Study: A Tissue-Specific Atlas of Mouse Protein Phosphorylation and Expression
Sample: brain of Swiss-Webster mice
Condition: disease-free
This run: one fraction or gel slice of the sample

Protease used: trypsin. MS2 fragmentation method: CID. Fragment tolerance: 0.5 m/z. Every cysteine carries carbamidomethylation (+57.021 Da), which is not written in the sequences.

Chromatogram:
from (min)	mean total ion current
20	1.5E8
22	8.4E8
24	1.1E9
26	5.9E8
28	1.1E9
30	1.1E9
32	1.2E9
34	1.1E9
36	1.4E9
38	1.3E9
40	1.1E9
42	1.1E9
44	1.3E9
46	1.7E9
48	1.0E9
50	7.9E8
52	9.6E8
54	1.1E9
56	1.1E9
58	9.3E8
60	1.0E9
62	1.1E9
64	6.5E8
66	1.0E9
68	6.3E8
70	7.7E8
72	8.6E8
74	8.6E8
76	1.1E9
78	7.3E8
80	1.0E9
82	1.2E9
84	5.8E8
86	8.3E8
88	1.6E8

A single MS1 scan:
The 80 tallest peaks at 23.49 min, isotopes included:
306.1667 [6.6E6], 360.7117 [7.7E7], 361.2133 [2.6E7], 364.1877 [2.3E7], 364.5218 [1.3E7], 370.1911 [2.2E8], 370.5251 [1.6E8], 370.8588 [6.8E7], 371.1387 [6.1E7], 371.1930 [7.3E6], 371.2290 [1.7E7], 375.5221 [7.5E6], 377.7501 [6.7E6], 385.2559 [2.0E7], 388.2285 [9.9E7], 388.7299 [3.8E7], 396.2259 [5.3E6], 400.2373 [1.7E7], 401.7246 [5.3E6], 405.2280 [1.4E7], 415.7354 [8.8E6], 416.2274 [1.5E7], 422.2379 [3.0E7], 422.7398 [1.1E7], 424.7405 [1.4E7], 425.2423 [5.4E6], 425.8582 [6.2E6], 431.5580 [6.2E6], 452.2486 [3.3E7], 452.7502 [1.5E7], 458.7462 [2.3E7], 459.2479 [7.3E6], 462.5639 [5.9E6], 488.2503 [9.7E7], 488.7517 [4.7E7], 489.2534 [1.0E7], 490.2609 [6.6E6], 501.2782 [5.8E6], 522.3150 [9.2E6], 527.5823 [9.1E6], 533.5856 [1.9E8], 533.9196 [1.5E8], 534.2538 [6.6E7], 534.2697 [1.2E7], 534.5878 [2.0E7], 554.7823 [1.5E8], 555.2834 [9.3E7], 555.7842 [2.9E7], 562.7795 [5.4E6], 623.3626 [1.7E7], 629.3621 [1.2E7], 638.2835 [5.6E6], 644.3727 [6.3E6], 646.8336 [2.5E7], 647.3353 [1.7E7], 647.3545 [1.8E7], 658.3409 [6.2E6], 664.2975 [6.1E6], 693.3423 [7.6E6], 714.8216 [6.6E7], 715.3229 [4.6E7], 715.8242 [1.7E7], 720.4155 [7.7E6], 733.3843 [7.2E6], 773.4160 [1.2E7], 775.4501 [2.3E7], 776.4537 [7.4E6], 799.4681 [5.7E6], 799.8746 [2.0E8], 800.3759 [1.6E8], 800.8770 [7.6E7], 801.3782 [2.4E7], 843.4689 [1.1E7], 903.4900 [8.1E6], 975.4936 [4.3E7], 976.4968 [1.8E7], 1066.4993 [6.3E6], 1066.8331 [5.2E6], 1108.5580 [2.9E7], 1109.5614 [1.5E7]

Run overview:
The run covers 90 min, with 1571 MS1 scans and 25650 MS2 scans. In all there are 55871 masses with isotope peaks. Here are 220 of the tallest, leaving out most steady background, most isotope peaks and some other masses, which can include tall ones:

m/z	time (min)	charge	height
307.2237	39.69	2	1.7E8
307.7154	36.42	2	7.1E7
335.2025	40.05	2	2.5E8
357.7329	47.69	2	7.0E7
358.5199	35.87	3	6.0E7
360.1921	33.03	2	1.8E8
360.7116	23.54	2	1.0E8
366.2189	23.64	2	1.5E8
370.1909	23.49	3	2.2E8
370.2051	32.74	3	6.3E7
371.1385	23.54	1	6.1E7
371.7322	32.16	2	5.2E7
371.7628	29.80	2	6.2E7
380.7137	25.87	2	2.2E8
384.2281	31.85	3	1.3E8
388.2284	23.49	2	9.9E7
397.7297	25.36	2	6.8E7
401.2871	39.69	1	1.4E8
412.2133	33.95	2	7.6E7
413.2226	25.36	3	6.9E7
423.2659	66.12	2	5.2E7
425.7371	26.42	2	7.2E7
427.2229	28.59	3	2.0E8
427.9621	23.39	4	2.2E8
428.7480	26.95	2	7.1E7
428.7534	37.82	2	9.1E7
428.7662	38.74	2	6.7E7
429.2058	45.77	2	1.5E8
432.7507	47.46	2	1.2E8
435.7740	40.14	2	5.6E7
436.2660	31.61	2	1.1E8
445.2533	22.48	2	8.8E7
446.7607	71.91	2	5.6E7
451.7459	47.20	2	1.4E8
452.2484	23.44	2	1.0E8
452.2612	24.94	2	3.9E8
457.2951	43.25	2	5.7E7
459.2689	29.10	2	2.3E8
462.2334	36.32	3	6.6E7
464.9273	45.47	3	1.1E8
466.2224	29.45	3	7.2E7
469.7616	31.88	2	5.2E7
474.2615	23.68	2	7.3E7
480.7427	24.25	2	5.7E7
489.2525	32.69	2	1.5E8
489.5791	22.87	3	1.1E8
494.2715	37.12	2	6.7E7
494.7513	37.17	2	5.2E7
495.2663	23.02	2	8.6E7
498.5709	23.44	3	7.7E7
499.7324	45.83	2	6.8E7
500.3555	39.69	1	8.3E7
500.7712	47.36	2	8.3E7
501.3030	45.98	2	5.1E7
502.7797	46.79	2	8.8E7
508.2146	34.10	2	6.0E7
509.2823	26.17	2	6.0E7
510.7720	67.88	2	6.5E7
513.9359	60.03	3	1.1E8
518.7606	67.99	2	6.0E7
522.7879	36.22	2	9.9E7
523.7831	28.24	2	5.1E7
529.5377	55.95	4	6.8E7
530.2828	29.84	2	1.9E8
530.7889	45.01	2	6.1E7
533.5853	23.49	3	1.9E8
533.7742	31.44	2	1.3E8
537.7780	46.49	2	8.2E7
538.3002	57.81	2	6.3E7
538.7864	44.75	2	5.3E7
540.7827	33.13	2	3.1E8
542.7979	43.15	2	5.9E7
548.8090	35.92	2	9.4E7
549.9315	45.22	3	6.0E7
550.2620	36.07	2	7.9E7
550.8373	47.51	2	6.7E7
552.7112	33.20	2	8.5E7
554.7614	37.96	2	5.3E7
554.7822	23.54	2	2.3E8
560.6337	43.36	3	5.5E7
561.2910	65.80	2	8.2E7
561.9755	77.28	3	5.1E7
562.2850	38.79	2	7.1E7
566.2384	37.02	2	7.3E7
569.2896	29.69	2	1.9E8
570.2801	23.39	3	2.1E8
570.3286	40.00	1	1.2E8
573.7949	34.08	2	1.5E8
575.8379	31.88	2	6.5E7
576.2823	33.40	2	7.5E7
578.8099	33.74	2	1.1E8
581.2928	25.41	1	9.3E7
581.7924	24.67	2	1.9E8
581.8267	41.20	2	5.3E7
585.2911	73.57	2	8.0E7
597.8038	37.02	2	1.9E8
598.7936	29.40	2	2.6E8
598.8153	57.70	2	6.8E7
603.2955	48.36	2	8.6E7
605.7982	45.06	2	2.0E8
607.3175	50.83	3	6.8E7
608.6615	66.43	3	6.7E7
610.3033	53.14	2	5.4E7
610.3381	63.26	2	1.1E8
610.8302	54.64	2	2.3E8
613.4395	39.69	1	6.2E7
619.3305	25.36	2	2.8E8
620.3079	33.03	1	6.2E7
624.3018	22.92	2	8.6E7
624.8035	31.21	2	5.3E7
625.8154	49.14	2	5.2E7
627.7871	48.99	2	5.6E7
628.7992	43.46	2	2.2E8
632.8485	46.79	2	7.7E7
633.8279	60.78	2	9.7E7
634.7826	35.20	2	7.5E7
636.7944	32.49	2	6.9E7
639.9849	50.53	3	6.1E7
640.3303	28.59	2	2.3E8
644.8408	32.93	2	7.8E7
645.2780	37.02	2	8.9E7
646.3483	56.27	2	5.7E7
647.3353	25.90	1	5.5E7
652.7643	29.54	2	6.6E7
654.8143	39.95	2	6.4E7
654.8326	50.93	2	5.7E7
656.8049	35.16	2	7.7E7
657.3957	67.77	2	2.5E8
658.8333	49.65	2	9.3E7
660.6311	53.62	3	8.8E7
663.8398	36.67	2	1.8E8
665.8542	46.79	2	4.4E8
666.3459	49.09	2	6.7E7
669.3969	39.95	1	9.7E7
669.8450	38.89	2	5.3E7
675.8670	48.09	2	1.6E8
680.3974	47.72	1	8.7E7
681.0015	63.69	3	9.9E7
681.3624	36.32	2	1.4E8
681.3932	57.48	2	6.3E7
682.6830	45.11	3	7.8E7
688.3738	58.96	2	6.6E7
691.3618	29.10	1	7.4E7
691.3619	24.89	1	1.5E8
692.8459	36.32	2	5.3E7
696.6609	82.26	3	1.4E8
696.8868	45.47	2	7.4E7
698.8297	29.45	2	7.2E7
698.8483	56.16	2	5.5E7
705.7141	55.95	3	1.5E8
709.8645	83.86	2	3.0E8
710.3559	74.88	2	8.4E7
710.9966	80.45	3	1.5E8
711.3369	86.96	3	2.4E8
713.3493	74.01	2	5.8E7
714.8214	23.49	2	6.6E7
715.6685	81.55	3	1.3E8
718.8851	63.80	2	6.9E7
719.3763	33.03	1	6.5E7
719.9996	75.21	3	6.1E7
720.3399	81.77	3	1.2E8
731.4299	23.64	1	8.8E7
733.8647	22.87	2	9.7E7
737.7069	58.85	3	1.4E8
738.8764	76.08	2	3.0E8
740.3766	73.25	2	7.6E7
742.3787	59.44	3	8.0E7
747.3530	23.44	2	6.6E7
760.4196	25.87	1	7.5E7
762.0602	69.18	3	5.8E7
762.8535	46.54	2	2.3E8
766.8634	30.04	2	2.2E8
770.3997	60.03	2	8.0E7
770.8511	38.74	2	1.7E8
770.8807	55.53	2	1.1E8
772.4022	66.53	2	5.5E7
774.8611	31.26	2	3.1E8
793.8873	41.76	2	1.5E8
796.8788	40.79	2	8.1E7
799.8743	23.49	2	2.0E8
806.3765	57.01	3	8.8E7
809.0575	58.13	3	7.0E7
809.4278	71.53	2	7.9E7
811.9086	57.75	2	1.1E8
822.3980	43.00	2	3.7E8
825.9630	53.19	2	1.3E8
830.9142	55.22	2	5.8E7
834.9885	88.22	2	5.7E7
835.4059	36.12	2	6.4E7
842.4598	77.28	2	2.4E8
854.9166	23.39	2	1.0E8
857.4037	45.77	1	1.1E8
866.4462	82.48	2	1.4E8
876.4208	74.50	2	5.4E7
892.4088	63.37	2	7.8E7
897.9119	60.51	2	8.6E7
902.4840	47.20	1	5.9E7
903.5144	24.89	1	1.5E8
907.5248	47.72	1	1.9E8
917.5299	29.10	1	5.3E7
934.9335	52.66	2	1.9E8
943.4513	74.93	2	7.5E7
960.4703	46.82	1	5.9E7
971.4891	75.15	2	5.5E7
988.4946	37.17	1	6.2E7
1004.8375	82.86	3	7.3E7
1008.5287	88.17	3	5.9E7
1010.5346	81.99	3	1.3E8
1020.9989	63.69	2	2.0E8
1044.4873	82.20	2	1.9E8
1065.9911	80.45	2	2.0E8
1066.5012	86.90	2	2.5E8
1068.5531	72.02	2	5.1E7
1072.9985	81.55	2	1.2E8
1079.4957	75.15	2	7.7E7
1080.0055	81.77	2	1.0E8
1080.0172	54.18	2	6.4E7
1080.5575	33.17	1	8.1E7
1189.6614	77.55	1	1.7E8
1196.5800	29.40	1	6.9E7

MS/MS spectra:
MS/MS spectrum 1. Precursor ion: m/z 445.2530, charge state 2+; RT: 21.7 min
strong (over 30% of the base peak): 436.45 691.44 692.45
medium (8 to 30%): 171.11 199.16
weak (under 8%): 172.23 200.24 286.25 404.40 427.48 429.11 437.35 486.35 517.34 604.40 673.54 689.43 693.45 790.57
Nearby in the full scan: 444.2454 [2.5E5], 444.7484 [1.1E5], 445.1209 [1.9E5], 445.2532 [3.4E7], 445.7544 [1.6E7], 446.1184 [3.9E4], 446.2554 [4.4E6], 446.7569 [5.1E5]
Peptide call: VVSSIEQK
Confidence: 99%
Protein: 14-3-3 protein zeta/delta (Ywhaz, P63101)
Identified fragments:
y6 691.44
precursor-H2O++ 436.45
y6 isotope 692.45
b2 199.16
a2 171.11
y5 604.40
y3 404.40
b3 286.25
b5 486.35

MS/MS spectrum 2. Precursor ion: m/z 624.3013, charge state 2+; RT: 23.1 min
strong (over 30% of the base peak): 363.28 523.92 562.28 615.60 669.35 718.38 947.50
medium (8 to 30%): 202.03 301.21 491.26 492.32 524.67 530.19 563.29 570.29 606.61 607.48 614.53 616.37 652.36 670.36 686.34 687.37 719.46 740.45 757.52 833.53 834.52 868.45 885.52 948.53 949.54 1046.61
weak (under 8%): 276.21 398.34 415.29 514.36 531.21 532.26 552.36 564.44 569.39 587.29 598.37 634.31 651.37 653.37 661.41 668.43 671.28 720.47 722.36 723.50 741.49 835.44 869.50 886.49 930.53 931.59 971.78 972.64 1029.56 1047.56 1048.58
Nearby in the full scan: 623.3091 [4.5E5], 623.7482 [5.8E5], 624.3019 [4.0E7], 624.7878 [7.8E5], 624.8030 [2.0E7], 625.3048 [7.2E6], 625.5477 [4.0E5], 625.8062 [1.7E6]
Peptide call: SNVNDGVAQSTR
Confidence: 99%
Protein: Triosephosphate isomerase (Tpi1, P17751)
Identified fragments:
y5 562.28
y9 947.50
precursor-H2O++ 615.60
y7 718.38
b7-NH3 669.35
y3 363.28
y10++ 523.92
y9 isotope 948.53
y4 491.26
b5 530.19
b7 686.34
y5 isotope 563.29
b9 885.52
y8 833.53
y10 1046.61
y7 isotope 719.46
b3 301.21
b7 isotope 687.37
b7-NH3 isotope 670.36
b8 757.52
b6-NH3 570.29
y4 isotope 492.32
b8-NH3 740.45
b9-NH3 868.45
b2 202.03
b9 isotope 886.49
b5 isotope 531.21
y6 661.41
b7-H2O 668.43
b6 587.29
b8-NH3 isotope 741.49
b4 415.29
y2 276.21
y10 isotope 1047.56
b6-H2O 569.39
y10-NH3 1029.56
y9-NH3 930.53
b4-NH3 398.34

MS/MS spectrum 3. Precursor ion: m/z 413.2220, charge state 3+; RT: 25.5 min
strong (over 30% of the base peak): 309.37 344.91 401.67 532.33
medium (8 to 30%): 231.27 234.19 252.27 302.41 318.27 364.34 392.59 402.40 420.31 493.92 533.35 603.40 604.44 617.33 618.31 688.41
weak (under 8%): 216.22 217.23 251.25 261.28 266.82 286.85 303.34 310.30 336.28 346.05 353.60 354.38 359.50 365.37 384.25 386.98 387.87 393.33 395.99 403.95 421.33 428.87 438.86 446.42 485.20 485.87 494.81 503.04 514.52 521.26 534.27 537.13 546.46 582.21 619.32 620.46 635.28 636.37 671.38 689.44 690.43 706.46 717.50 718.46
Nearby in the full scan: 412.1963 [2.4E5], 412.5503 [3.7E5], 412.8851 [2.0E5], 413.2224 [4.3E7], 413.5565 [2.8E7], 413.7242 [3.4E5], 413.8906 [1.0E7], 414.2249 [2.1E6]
Peptide call: HLIPAANTGESK
Confidence: 99%
Protein: 14-3-3 protein epsilon (Ywhae, P62259)
Identified fragments:
b5 532.33
y7-H2O++ 344.91
y6-H2O++ 309.37
y6-H2O 617.33
b6++ 302.41
b10-H2O++ 493.92
b6 603.40
b4++ 231.27
b3 364.34
b5 isotope 533.35
y6++ 318.27
y6-H2O isotope 618.31
y4 420.31
y2 234.19
y7-H2O 688.41
b6 isotope 604.44
y6 635.28
y5 521.26
b7 717.50
a3 336.28
b2 251.25
y7 706.46
b3 isotope 365.37
y6 isotope 636.37
y4 isotope 421.33
b7 isotope 718.46

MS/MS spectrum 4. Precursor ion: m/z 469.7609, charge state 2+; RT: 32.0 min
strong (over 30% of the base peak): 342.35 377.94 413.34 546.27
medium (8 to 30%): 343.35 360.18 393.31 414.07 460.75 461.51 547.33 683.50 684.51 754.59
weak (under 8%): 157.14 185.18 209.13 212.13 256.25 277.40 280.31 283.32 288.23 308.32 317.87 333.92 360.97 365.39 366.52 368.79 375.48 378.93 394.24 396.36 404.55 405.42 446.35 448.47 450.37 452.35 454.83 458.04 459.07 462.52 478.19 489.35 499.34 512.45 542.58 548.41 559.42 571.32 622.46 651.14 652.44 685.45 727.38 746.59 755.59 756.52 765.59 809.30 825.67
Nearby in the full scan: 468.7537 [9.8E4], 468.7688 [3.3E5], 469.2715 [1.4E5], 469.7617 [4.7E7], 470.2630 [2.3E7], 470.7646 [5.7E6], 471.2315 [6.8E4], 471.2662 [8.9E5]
Peptide call: IAAHGNSLR
Confidence: 99%
Protein: Phosphoglycerate mutase 1 (Pgam1, Q9DBJ1) (or a close relative)
Identified fragments:
y7++ 377.94
y8++ 413.34
y6++ 342.35
y5 546.27
precursor-H2O++ 460.75
y6 683.50
y7 754.59
b4 393.31
y6 isotope 684.51
a4 365.39
b2 185.18
y4 489.35
b4 isotope 394.24
y7 isotope 755.59
b3 256.25
b8-H2O 746.59

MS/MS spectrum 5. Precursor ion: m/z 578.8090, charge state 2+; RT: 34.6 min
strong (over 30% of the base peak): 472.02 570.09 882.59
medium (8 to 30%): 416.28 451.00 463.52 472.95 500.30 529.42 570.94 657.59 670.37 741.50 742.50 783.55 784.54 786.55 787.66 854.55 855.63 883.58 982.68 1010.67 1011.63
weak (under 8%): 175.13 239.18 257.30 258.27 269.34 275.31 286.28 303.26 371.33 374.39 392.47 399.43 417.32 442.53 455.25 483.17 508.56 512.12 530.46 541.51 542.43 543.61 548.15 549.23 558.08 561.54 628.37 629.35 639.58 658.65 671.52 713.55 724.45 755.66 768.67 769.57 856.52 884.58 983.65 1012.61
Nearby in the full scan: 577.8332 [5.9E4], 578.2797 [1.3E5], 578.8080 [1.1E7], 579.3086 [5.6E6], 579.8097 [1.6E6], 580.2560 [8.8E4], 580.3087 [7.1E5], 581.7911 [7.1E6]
Peptide call: (ac)-GDREQLLQR
Confidence: 99%
Protein: 14-3-3 protein eta (Ywhah, P68510)
Identified fragments:
y7++ 472.02
precursor-H2O++ 570.09
b7 854.55
b8 982.68
y5 657.59
y6 786.55
y3 416.28
y4 529.42
b6 741.50
b4 500.30
b7 isotope 855.63
y6 isotope 787.66
y2 303.26
b4-NH3 483.17
b5 628.37
b8 isotope 983.65
b3 371.33
y2-NH3 286.28
y1 175.13
y5 isotope 658.65
b6-NH3 724.45
y6-NH3 769.57
y4 isotope 530.46
y3 isotope 417.32
b5 isotope 629.35

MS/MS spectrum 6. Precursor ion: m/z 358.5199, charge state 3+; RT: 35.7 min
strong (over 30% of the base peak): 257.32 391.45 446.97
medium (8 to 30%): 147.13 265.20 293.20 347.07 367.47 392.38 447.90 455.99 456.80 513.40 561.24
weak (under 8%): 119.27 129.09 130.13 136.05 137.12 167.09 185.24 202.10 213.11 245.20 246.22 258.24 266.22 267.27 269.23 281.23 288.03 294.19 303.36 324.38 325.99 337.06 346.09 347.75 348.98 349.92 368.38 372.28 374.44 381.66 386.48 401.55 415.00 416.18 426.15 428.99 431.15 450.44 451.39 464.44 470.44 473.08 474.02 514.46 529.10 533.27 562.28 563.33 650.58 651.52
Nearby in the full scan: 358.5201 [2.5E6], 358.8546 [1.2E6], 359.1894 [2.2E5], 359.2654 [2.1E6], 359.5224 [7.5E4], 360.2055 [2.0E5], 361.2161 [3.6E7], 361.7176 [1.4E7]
Peptide call: YEMHPLGVK
Confidence: 99%
Protein: D-beta-hydroxybutyrate dehydrogenase, mitochondrial (Bdh1, Q80XN0)
Identified fragments:
y7++ 391.45
y5++ 257.32
y8-H2O++ 446.97
y8++ 455.99
b2 293.20
a2 265.20
y5 513.40
y1 147.13
b4 561.24
y5 isotope 514.46
y6++ 325.99
b8++ 464.44
y3 303.36
y6 650.58
b4++ 281.23
b4 isotope 562.28
y6 isotope 651.52

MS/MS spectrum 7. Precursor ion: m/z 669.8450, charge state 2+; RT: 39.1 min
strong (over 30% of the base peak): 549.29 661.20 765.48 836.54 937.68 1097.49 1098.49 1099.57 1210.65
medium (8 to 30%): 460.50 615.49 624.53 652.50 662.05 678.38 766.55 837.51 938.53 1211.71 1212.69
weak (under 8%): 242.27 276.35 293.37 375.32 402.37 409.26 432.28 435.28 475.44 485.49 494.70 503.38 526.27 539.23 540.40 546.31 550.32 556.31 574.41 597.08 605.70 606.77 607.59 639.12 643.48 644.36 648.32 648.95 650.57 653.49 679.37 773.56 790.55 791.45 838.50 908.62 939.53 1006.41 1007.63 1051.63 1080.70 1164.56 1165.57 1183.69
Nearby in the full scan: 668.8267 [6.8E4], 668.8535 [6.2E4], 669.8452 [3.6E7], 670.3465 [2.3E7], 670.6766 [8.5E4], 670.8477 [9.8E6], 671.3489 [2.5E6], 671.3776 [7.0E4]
Peptide call: KICTASENFLR
Confidence: 99%
Protein: Neuronal membrane glycoprotein M6-a (Gpm6a, P35802)
Identified fragments:
precursor-H2O++ 661.20
y9 1097.49
y8 937.68
y9 isotope 1098.49
y6 765.48
y10 1210.65
y4 549.29
y7 836.54
y10 isotope 1211.71
y6 isotope 766.55
y8 isotope 938.53
y8-H2O++ 460.50
y5 678.38
b10 1164.56
b5 574.41
b6-H2O 643.48
b2 242.27
b5-H2O 556.31
b4 503.38
a5 546.31
b9 1051.63
y3 435.28
y5 isotope 679.37
b7 790.55
y4 isotope 550.32
b3 402.37
a4 475.44
b10 isotope 1165.57

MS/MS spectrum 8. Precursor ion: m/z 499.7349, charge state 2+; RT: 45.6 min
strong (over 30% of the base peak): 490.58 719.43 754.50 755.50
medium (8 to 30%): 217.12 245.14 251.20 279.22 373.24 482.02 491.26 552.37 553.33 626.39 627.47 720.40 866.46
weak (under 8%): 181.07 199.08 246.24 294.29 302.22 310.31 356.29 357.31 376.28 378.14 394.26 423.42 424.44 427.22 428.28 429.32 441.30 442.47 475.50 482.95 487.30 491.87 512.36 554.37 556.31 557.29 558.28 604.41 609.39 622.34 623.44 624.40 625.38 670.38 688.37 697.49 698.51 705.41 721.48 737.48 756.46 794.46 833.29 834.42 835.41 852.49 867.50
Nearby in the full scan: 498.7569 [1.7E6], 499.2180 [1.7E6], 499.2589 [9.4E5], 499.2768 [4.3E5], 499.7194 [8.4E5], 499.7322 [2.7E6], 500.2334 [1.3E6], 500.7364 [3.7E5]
Peptide call: DEGANAFFK
Confidence: 99%
Protein: ADP/ATP translocase 1 (Slc25a4, P48962)
Identified fragments:
y7 754.50
precursor-H2O++ 490.58
y7 isotope 755.50
b2 245.14
y5 626.39
a2 217.12
y8-NH3 866.46
y5 isotope 627.47
b4 373.24
y6 697.49
b3 302.22
y3 441.30
y8-NH3 isotope 867.50
y2 294.29
y7-NH3 737.48
b6 558.28
y4 512.36
b8 852.49
b7 705.41
b7-NH3 688.37
y3-H2O 423.42
b5 487.30
b8-NH3 835.41
y6 isotope 698.51
y5-NH3 609.39

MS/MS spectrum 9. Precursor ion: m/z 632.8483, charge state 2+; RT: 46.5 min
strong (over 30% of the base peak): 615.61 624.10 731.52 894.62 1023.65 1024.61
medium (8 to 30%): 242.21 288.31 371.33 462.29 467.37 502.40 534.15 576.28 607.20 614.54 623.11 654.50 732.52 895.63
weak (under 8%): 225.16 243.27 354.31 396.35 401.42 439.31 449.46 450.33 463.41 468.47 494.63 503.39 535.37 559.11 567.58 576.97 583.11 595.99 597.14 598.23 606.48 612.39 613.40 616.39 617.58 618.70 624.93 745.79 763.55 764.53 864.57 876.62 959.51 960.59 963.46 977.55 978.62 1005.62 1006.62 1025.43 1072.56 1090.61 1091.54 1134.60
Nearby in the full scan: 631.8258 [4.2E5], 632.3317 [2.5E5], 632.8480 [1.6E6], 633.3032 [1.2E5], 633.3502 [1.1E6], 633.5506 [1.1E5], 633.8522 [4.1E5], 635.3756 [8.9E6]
Peptide call: LQEYTQTILR
Confidence: 99%
Protein: Calretinin (Calb2, Q08331)
Identified fragments:
y8 1023.65
y8 isotope 1024.61
precursor-H2O++ 624.10
y7 894.62
y6 731.52
b2 242.21
y9++ 576.28
b3 371.33
y4 502.40
y7 isotope 895.63
b4 534.15
y6 isotope 732.52
y2 288.31
y5-H2O 612.39
y8-H2O 1005.62
y3 401.42
b2-NH3 225.16
b8 977.55
b6 763.55
b9 1090.61
b7 864.57
b8 isotope 978.62
b3-NH3 354.31
b9-H2O 1072.56
y7-H2O 876.62
b8-NH3 960.59
b9 isotope 1091.54
b6 isotope 764.53
b8-H2O 959.51
y9-NH3 1134.60

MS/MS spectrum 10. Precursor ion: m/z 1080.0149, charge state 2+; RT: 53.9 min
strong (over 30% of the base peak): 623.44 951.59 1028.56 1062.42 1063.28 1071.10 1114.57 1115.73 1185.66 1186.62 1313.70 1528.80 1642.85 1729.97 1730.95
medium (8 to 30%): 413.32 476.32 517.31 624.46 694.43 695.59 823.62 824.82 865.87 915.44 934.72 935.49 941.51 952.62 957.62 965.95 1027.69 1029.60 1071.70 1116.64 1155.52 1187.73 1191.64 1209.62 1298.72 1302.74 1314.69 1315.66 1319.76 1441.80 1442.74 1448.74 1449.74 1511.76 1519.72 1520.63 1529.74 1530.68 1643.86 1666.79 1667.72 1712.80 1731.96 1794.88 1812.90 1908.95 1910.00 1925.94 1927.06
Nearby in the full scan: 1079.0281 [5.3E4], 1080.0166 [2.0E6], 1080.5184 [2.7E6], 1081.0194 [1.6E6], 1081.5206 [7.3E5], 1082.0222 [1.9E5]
Peptide call: QTTVSNSQQAYQEAFEISK
Confidence: 99%
Protein: 14-3-3 protein beta/alpha (Ywhab, Q9CQV8)
Identified fragments:
y9 1114.57
y8 951.59
y10 1185.66
y15 1729.97
y11 1313.70
precursor-H2O++ 1071.10
y9 isotope 1115.73
y13 1528.80
b10-NH3 1028.56
y15 isotope 1730.95
y5 623.44
y10 isotope 1186.62
y14 1642.85
b13-NH3 1448.74
y7 823.62
y8 isotope 952.62
y6 694.43
y13 isotope 1529.74
y4 476.32
y11 isotope 1314.69
b14-NH3 1519.72
b17 1925.94
b10-NH3 isotope 1029.60
b17-NH3 1908.95
y14 isotope 1643.86
b15-NH3 1666.79
y6 isotope 695.59
y15-NH3 1712.80
b17 isotope 1927.06
y12 1441.80
b17-NH3 isotope 1910.00
b4-NH3 413.32
y13-NH3 1511.76
y5 isotope 624.46
b13-NH3 isotope 1449.74
b16-H2O 1794.88
b14-NH3 isotope 1520.63
b15-NH3 isotope 1667.72
b16 1812.90
b11-NH3 1191.64
b5 517.31

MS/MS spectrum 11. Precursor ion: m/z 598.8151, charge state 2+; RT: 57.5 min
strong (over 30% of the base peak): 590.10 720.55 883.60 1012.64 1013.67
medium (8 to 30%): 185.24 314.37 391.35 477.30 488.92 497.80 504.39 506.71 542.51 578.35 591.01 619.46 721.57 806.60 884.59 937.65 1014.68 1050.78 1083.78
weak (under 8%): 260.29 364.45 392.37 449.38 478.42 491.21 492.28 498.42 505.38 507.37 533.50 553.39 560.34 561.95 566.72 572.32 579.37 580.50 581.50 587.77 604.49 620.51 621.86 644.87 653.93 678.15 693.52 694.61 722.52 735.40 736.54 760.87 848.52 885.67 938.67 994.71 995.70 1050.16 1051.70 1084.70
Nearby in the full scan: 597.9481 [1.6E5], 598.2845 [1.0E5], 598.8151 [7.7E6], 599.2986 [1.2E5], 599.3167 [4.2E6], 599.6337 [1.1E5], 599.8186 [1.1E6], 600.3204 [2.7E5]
Peptide call: LAEYTDLMLK
Confidence: 99%
Protein: Calbindin (Calb1, P12658)
Identified fragments:
y8 1012.64
y7 883.60
y8 isotope 1013.67
precursor-H2O++ 590.10
y6 720.55
y7 isotope 884.59
y6 isotope 721.57
y5 619.46
b3 314.37
y9 1083.78
b2 185.24
y3 391.35
b4 477.30
b5 578.35
b9 1050.78
y4 504.39
b8 937.65
y9++ 542.51
b7 806.60
b5-H2O 560.34
a4 449.38
y9 isotope 1084.70
y2 260.29
b6 693.52
y5 isotope 620.51
b5 isotope 579.37
b8 isotope 938.67
b4 isotope 478.42
b9 isotope 1051.70
y8-NH3 995.70
b6 isotope 694.61
y3 isotope 392.37
y8-H2O 994.71

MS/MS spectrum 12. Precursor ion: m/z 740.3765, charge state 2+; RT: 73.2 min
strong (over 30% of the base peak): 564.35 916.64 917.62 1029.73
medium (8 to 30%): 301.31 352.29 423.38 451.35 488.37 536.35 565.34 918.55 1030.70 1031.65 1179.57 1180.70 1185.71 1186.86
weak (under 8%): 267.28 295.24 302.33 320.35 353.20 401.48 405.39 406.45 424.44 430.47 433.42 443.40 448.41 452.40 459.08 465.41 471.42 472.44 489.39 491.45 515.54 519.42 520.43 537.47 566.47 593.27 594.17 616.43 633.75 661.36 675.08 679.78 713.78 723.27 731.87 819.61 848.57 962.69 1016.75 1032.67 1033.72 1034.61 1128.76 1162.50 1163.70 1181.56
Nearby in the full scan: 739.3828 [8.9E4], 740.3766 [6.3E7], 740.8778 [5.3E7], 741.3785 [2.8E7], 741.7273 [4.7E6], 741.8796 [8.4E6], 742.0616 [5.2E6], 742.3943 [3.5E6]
Peptide call: MYGVLPWNAFPGK
Confidence: 99%
Protein: Myelin proteolipid protein (Plp1, P60202)
Identified fragments:
y8 916.64
y8 isotope 917.62
y9 1029.73
b5 564.35
y9 isotope 1030.70
b10 1179.57
y3 301.31
a4 423.38
b4 451.35
b10 isotope 1180.70
y11 1185.71
y11 isotope 1186.86
a5 536.35
b3 352.29
b5 isotope 565.34
y12++ 675.08
b2 295.24
a2 267.28
y4 448.41
b4-H2O 433.42
b9 1032.67
y5 519.42
b4 isotope 452.40
b9 isotope 1033.72
b3 isotope 353.20
b6 661.36

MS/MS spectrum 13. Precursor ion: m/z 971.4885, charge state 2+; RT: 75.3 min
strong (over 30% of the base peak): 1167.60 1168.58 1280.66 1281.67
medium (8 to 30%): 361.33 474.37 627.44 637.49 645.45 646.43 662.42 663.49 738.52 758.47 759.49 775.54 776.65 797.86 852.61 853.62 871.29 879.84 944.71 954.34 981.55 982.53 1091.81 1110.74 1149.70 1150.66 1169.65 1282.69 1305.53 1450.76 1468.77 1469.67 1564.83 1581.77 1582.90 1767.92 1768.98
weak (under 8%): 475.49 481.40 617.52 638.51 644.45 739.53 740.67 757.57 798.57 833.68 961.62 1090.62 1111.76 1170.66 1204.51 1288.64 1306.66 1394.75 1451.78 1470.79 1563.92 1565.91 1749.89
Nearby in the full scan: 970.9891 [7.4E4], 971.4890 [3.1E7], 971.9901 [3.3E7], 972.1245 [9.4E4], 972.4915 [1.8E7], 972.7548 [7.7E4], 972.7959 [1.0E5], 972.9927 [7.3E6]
Peptide call: ALYSNILGEENTYLWR
Confidence: 99%
Protein: Solute carrier family 25 member 3 (Slc25a3, Q8VEM8)
Identified fragments:
y9 1167.60
y10 1280.66
y9 isotope 1168.58
y10 isotope 1281.67
y3 474.37
b6 662.42
y4 637.49
b7-NH3 758.47
y8 1110.74
b7 775.54
b13 1468.77
b6-NH3 645.45
y7 981.55
y6 852.61
y14++ 879.84
b14-NH3 1564.83
y2 361.33
y9-H2O 1149.70
b6 isotope 663.49
b7 isotope 776.65
b15 1767.92
y5 738.52
y9-H2O isotope 1150.66
b13 isotope 1469.67
b14 isotope 1582.90
b13-H2O 1450.76
b14 1581.77
b7-NH3 isotope 759.49
b15 isotope 1768.98
b6-NH3 isotope 646.43
y4 isotope 638.51
b7-H2O 757.57
b14-H2O 1563.92
b6-H2O 644.45
b14-NH3 isotope 1565.91
b10 1090.62
b12-NH3 1288.64
b15-H2O 1749.89
b9 961.62
y3 isotope 475.49
y8 isotope 1111.76
y5 isotope 739.53

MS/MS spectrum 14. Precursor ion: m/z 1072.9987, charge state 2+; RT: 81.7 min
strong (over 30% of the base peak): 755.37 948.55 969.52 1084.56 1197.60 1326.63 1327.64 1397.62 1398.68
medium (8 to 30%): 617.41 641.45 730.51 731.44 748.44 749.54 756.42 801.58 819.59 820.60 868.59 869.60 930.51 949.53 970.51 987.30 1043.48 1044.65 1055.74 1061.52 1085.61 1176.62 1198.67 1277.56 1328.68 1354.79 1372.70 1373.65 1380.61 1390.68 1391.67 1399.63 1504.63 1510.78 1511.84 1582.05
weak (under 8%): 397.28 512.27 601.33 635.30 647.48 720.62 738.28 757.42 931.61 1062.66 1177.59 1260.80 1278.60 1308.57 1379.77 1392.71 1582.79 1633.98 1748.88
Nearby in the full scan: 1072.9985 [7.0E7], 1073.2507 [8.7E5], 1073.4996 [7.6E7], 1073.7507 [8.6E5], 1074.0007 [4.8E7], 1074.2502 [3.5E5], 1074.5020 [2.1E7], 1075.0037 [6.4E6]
Peptide call: TAFDEAIAELDTLNEDSYK
Confidence: 99%
Protein: 14-3-3 protein theta (Ywhaq, P68254)
Identified fragments:
y12 1397.62
y6 755.37
y12 isotope 1398.68
y11 1326.63
y10 1197.60
b9 948.55
y11 isotope 1327.64
y8 969.52
y9 1084.56
b13-H2O 1372.70
b7 748.44
y6 isotope 756.42
y9 isotope 1085.61
y10 isotope 1198.67
b10-H2O 1043.48
b13 1390.68
y13 1510.78
b10 1061.52
b13-H2O isotope 1373.65
b8 819.59
b7-H2O 730.51
b10-H2O isotope 1044.65
y8 isotope 970.51
y7 868.59
b6-H2O 617.41
b8-H2O 801.58
b11 1176.62
b12 1277.56
b9 isotope 949.53
b9-H2O 930.51
y17++ 987.30
b7 isotope 749.54
b8 isotope 820.60
y5 641.45
y12-NH3 1380.61
b7-H2O isotope 731.44
b13 isotope 1391.67
y13 isotope 1511.84
b14 1504.63
y4 512.27
b15 1633.98
b6 635.30
y12-H2O 1379.77
y6-NH3 738.28
b12 isotope 1278.60
b9-H2O isotope 931.61
y3 397.28
b11 isotope 1177.59
b16 1748.88
y11-H2O 1308.57
b10 isotope 1062.66

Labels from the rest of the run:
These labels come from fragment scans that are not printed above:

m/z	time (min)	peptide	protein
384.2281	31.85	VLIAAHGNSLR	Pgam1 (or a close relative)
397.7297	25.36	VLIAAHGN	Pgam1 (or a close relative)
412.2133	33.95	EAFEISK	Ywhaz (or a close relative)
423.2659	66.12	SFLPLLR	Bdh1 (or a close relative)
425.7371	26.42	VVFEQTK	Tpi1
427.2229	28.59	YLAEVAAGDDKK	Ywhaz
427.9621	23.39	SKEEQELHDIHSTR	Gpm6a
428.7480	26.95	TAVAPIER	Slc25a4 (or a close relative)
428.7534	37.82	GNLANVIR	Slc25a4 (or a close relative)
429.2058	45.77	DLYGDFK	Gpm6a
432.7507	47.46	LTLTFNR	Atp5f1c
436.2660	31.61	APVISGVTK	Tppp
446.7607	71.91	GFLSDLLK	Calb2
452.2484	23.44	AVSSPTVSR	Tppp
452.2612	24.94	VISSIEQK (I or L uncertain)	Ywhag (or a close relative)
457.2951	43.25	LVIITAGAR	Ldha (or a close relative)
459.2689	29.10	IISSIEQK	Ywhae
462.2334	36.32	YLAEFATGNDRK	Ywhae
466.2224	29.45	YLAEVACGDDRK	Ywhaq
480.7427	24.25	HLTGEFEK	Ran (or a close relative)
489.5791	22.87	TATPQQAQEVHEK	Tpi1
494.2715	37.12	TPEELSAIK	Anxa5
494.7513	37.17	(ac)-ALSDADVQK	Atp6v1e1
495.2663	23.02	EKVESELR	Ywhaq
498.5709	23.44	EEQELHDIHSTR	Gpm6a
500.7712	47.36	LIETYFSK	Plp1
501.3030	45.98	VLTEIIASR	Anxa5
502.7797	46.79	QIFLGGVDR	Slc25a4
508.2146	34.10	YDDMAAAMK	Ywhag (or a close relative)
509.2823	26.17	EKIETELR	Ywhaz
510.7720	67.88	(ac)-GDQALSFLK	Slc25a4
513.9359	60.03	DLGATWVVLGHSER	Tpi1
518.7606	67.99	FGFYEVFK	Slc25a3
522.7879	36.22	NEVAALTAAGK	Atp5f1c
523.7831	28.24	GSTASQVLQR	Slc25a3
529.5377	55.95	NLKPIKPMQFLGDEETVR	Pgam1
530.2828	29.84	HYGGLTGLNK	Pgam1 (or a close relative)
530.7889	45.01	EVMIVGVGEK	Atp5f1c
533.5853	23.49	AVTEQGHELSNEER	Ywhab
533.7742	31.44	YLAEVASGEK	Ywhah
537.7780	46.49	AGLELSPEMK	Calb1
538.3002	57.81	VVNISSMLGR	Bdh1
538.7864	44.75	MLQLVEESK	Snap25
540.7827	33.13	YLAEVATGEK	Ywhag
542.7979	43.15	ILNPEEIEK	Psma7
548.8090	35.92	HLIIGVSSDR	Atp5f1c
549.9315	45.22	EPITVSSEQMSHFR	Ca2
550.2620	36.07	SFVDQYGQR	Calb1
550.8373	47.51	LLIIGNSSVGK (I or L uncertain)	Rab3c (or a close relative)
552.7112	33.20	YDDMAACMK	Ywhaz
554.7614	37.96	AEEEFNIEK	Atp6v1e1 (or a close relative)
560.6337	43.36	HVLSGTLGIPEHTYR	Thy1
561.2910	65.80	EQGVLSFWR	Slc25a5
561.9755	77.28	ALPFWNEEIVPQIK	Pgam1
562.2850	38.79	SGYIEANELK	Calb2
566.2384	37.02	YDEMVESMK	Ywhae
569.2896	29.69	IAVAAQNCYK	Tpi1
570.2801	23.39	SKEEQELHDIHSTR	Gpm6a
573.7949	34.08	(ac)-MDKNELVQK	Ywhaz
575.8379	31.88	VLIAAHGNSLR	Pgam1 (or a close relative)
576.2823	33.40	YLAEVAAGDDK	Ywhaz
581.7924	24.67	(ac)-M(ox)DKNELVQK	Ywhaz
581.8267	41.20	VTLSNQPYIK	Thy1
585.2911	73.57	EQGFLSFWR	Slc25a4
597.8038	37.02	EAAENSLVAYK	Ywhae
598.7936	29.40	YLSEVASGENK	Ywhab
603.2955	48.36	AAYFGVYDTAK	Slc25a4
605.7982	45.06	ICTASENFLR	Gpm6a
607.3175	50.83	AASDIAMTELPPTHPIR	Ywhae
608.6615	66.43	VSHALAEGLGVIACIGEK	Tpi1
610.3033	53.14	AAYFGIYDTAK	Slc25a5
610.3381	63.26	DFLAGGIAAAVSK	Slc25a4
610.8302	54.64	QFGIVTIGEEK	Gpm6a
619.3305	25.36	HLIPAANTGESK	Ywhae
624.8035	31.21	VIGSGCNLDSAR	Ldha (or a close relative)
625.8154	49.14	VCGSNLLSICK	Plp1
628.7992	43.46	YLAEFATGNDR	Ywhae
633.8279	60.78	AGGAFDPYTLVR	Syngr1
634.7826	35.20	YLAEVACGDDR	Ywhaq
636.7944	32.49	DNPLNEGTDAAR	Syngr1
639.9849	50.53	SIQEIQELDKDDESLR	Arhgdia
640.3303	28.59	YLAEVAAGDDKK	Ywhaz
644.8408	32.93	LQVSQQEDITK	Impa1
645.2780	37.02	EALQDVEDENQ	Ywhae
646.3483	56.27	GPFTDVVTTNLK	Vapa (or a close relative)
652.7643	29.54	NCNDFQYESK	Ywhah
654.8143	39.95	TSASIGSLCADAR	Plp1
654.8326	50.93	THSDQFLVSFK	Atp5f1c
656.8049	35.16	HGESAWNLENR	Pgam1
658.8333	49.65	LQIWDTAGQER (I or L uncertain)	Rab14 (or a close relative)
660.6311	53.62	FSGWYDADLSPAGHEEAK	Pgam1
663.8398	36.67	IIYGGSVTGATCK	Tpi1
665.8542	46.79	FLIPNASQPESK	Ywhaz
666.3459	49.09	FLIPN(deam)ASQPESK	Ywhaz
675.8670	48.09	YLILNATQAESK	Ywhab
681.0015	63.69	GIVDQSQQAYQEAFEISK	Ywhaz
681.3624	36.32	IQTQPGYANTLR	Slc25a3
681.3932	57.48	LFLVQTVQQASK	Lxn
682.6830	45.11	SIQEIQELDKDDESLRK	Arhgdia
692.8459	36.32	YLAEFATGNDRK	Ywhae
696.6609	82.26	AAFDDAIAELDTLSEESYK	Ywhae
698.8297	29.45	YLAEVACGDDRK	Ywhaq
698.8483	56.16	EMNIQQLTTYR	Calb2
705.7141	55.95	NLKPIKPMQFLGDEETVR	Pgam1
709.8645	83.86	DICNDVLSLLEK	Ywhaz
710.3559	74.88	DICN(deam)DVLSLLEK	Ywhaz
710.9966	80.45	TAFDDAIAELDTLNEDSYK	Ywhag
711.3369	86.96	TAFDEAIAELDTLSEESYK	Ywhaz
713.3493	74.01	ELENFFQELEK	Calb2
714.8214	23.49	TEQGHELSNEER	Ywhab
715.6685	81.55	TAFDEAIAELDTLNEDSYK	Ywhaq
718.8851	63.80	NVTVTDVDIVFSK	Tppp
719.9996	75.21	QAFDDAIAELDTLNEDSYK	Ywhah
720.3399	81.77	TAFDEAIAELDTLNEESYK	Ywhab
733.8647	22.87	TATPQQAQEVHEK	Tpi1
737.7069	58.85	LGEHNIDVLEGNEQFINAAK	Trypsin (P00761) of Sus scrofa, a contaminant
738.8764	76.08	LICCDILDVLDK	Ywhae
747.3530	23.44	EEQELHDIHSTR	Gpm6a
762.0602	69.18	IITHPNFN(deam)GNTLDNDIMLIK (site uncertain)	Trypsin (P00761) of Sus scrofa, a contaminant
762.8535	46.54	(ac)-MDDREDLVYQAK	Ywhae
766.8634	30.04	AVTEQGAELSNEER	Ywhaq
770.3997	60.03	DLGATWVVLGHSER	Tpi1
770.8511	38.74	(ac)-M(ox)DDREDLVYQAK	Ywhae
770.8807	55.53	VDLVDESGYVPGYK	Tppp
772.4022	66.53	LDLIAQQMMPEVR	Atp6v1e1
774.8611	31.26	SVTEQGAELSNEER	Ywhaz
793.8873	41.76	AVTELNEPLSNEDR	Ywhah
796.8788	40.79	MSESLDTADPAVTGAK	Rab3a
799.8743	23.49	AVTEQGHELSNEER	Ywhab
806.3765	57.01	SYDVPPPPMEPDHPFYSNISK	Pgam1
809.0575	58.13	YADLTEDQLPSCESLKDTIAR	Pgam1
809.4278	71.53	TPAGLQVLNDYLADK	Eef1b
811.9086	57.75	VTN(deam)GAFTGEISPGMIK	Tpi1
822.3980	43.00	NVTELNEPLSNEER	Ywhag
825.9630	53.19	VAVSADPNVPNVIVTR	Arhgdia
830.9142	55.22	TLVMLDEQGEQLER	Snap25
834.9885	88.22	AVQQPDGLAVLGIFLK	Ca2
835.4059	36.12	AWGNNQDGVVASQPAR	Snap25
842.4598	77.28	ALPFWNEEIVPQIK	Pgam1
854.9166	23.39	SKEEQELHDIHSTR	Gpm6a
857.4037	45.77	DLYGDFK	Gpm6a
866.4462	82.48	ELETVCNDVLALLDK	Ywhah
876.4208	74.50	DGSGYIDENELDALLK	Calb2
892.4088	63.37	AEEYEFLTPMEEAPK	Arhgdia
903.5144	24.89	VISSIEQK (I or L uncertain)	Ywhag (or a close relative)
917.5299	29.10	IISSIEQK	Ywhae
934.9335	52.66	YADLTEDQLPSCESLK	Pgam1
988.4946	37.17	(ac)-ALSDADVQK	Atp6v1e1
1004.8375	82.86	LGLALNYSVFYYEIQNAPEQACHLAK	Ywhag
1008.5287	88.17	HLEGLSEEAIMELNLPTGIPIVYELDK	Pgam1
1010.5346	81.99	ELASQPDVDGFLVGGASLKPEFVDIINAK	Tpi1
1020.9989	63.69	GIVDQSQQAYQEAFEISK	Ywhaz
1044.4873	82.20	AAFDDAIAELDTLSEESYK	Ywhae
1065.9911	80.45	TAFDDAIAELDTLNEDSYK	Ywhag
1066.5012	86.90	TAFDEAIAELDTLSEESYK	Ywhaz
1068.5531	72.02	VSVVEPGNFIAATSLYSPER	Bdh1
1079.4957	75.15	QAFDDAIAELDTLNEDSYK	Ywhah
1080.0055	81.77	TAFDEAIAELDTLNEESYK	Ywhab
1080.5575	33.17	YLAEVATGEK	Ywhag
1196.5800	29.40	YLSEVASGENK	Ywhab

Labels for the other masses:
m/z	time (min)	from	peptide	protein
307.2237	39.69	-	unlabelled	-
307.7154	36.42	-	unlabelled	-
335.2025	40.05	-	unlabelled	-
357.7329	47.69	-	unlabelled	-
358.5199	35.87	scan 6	YEMHPLGVK	Bdh1
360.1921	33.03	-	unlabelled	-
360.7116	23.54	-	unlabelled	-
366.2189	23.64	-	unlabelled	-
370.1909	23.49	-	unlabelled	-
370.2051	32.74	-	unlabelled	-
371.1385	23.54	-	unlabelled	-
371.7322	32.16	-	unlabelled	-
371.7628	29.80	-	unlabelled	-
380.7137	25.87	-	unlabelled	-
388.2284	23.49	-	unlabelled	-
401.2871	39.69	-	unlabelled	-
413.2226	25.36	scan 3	HLIPAANTGESK	Ywhae
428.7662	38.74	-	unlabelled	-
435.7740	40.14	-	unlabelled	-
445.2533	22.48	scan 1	VVSSIEQK	Ywhaz
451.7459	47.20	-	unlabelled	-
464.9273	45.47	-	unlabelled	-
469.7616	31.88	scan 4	IAAHGNSLR	Pgam1 (or a close relative)
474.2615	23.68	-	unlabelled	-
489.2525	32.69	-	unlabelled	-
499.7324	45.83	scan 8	DEGANAFFK	Slc25a4
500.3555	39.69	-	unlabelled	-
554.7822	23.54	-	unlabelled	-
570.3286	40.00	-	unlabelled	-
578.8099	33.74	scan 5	(ac)-GDREQLLQR	Ywhah
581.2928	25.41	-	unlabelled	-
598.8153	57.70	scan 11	LAEYTDLMLK	Calb1
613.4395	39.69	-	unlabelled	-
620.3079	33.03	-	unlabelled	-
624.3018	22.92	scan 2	SNVNDGVAQSTR	Tpi1
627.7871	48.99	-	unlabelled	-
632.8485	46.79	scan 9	LQEYTQTILR	Calb2
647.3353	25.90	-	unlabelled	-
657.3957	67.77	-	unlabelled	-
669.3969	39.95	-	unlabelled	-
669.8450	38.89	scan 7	KICTASENFLR	Gpm6a
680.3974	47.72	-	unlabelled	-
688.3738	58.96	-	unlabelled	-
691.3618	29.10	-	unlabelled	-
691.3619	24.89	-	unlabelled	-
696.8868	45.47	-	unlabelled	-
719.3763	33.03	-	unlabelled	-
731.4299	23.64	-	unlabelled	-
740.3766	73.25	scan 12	MYGVLPWNAFPGK	Plp1
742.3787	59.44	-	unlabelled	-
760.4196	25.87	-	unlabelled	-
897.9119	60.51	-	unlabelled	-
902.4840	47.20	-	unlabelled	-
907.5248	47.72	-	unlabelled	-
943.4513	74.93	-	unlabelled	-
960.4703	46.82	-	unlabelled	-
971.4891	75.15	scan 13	ALYSNILGEENTYLWR	Slc25a3
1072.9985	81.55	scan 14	TAFDEAIAELDTLNEDSYK	Ywhaq
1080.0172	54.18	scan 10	QTTVSNSQQAYQEAFEISK	Ywhab
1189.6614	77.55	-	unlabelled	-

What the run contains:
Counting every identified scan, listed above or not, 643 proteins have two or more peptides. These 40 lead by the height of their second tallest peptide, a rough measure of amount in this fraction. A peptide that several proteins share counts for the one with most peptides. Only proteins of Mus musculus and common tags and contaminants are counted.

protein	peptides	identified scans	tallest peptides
14-3-3 protein gamma (Ywhag, P61982)	24	141	3.9E8 3.7E8 3.1E8
14-3-3 protein epsilon (Ywhae, P62259)	38	301	3.7E8 3.6E8 3.0E8
14-3-3 protein zeta/delta (Ywhaz, P63101)	30	300	4.4E8 3.1E8 3.0E8
14-3-3 protein theta (Ywhaq, P68254)	19	132	2.5E8 2.2E8 1.9E8
Neuronal membrane glycoprotein M6-a (Gpm6a, P35802)	12	54	2.3E8 2.2E8 2.0E8
14-3-3 protein beta/alpha (Ywhab, Q9CQV8)	12	84	2.6E8 2.0E8 1.6E8
Phosphoglycerate mutase 1 (Pgam1, Q9DBJ1)	31	208	2.4E8 1.9E8 1.9E8
Triosephosphate isomerase (Tpi1, P17751)	29	131	2.4E8 1.9E8 1.8E8
Trypsin (P00761, Sus scrofa), a common contaminant	10	52	2.4E8 1.7E8 8.9E7
14-3-3 protein eta (Ywhah, P68510)	18	98	1.9E8 1.5E8 1.4E8
ADP/ATP translocase 1 (Slc25a4, P48962)	25	103	2.0E8 1.1E8 9.1E7
Tubulin polymerization-promoting protein (Tppp, Q7TQD2)	10	35	1.1E8 1.1E8 1.0E8
ATP synthase F(1) complex subunit gamma, mitochondrial (Atp5f1c, Q91VR2)	13	51	1.2E8 9.9E7 9.4E7
Calbindin (Calb1, P12658)	23	82	2.5E8 8.2E7 7.9E7
Rho GDP-dissociation inhibitor 1 (Arhgdia, Q99PT1)	16	91	1.3E8 7.8E7 7.8E7
ADP/ATP translocase 2 (Slc25a5, P51881)	10	30	8.2E7 7.7E7 5.4E7
Myelin proteolipid protein (Plp1, P60202)	6	19	8.3E7 7.6E7 6.4E7
Calretinin (Calb2, Q08331)	21	72	7.7E7 7.1E7 5.8E7
Synaptogyrin-1 (Syngr1, O55100)	6	14	9.7E7 6.9E7 1.8E7
D-beta-hydroxybutyrate dehydrogenase, mitochondrial (Bdh1, Q80XN0)	19	106	6.3E7 6.0E7 5.2E7
Solute carrier family 25 member 3 (Slc25a3, Q8VEM8)	21	78	1.4E8 6.0E7 5.5E7
Synaptosomal-associated protein 25 (Snap25, P60879)	22	85	6.4E7 5.8E7 5.3E7
Carbonic anhydrase 2 (Ca2, P00920)	20	96	6.0E7 5.7E7 4.8E7
GTP-binding nuclear protein Ran (Ran, P62827)	14	30	8.9E7 5.7E7 3.7E7
V-type proton ATPase subunit E 1 (Atp6v1e1, P50518)	20	105	8.0E7 5.5E7 5.3E7
L-lactate dehydrogenase A chain (Ldha, P06151)	22	56	5.7E7 5.3E7 5.0E7
Thy-1 membrane glycoprotein (Thy1, P01831)	5	11	5.5E7 5.3E7 3.4E7
Annexin A5 (Anxa5, P48036)	23	58	6.7E7 5.1E7 5.0E7
Platelet-activating factor acetylhydrolase IB subunit alpha2 (Pafah1b2, Q61206)	12	45	7.9E7 5.1E7 2.6E7
Proteasome subunit alpha type-1 (Psma1, Q9R1P4)	18	62	5.0E7 4.9E7 4.0E7
Ras-related protein Rab-3A (Rab3a, P63011)	6	42	8.1E7 4.9E7 4.6E7
DnaJ homolog subfamily C member 5 (Dnajc5, P60904)	10	46	5.2E7 4.6E7 3.4E7
High mobility group protein B1 (Hmgb1, P63158)	18	70	4.8E7 4.5E7 2.3E7
Succinate dehydrogenase [ubiquinone] iron-sulfur subunit, mitochondrial (Sdhb, Q9CQA3)	16	46	4.7E7 4.5E7 3.3E7
Glyoxalase domain-containing protein 4 (Glod4, Q9CPV4)	19	51	4.4E7 4.3E7 2.4E7
Protein NipSnap homolog 1 (Nipsnap1, O55125)	15	51	4.3E7 4.3E7 3.2E7
Proteasome subunit alpha type-7 (Psma7, Q9Z2U0)	17	46	5.9E7 4.3E7 3.8E7
Acidic leucine-rich nuclear phosphoprotein 32 family member A (Anp32a, O35381)	11	32	4.4E7 4.3E7 4.0E7
Dihydropteridine reductase (Qdpr, Q8BVI4)	14	63	5.0E7 4.1E7 4.0E7
Beta-soluble NSF attachment protein (Napb, P28663)	18	68	4.1E7 4.0E7 3.1E7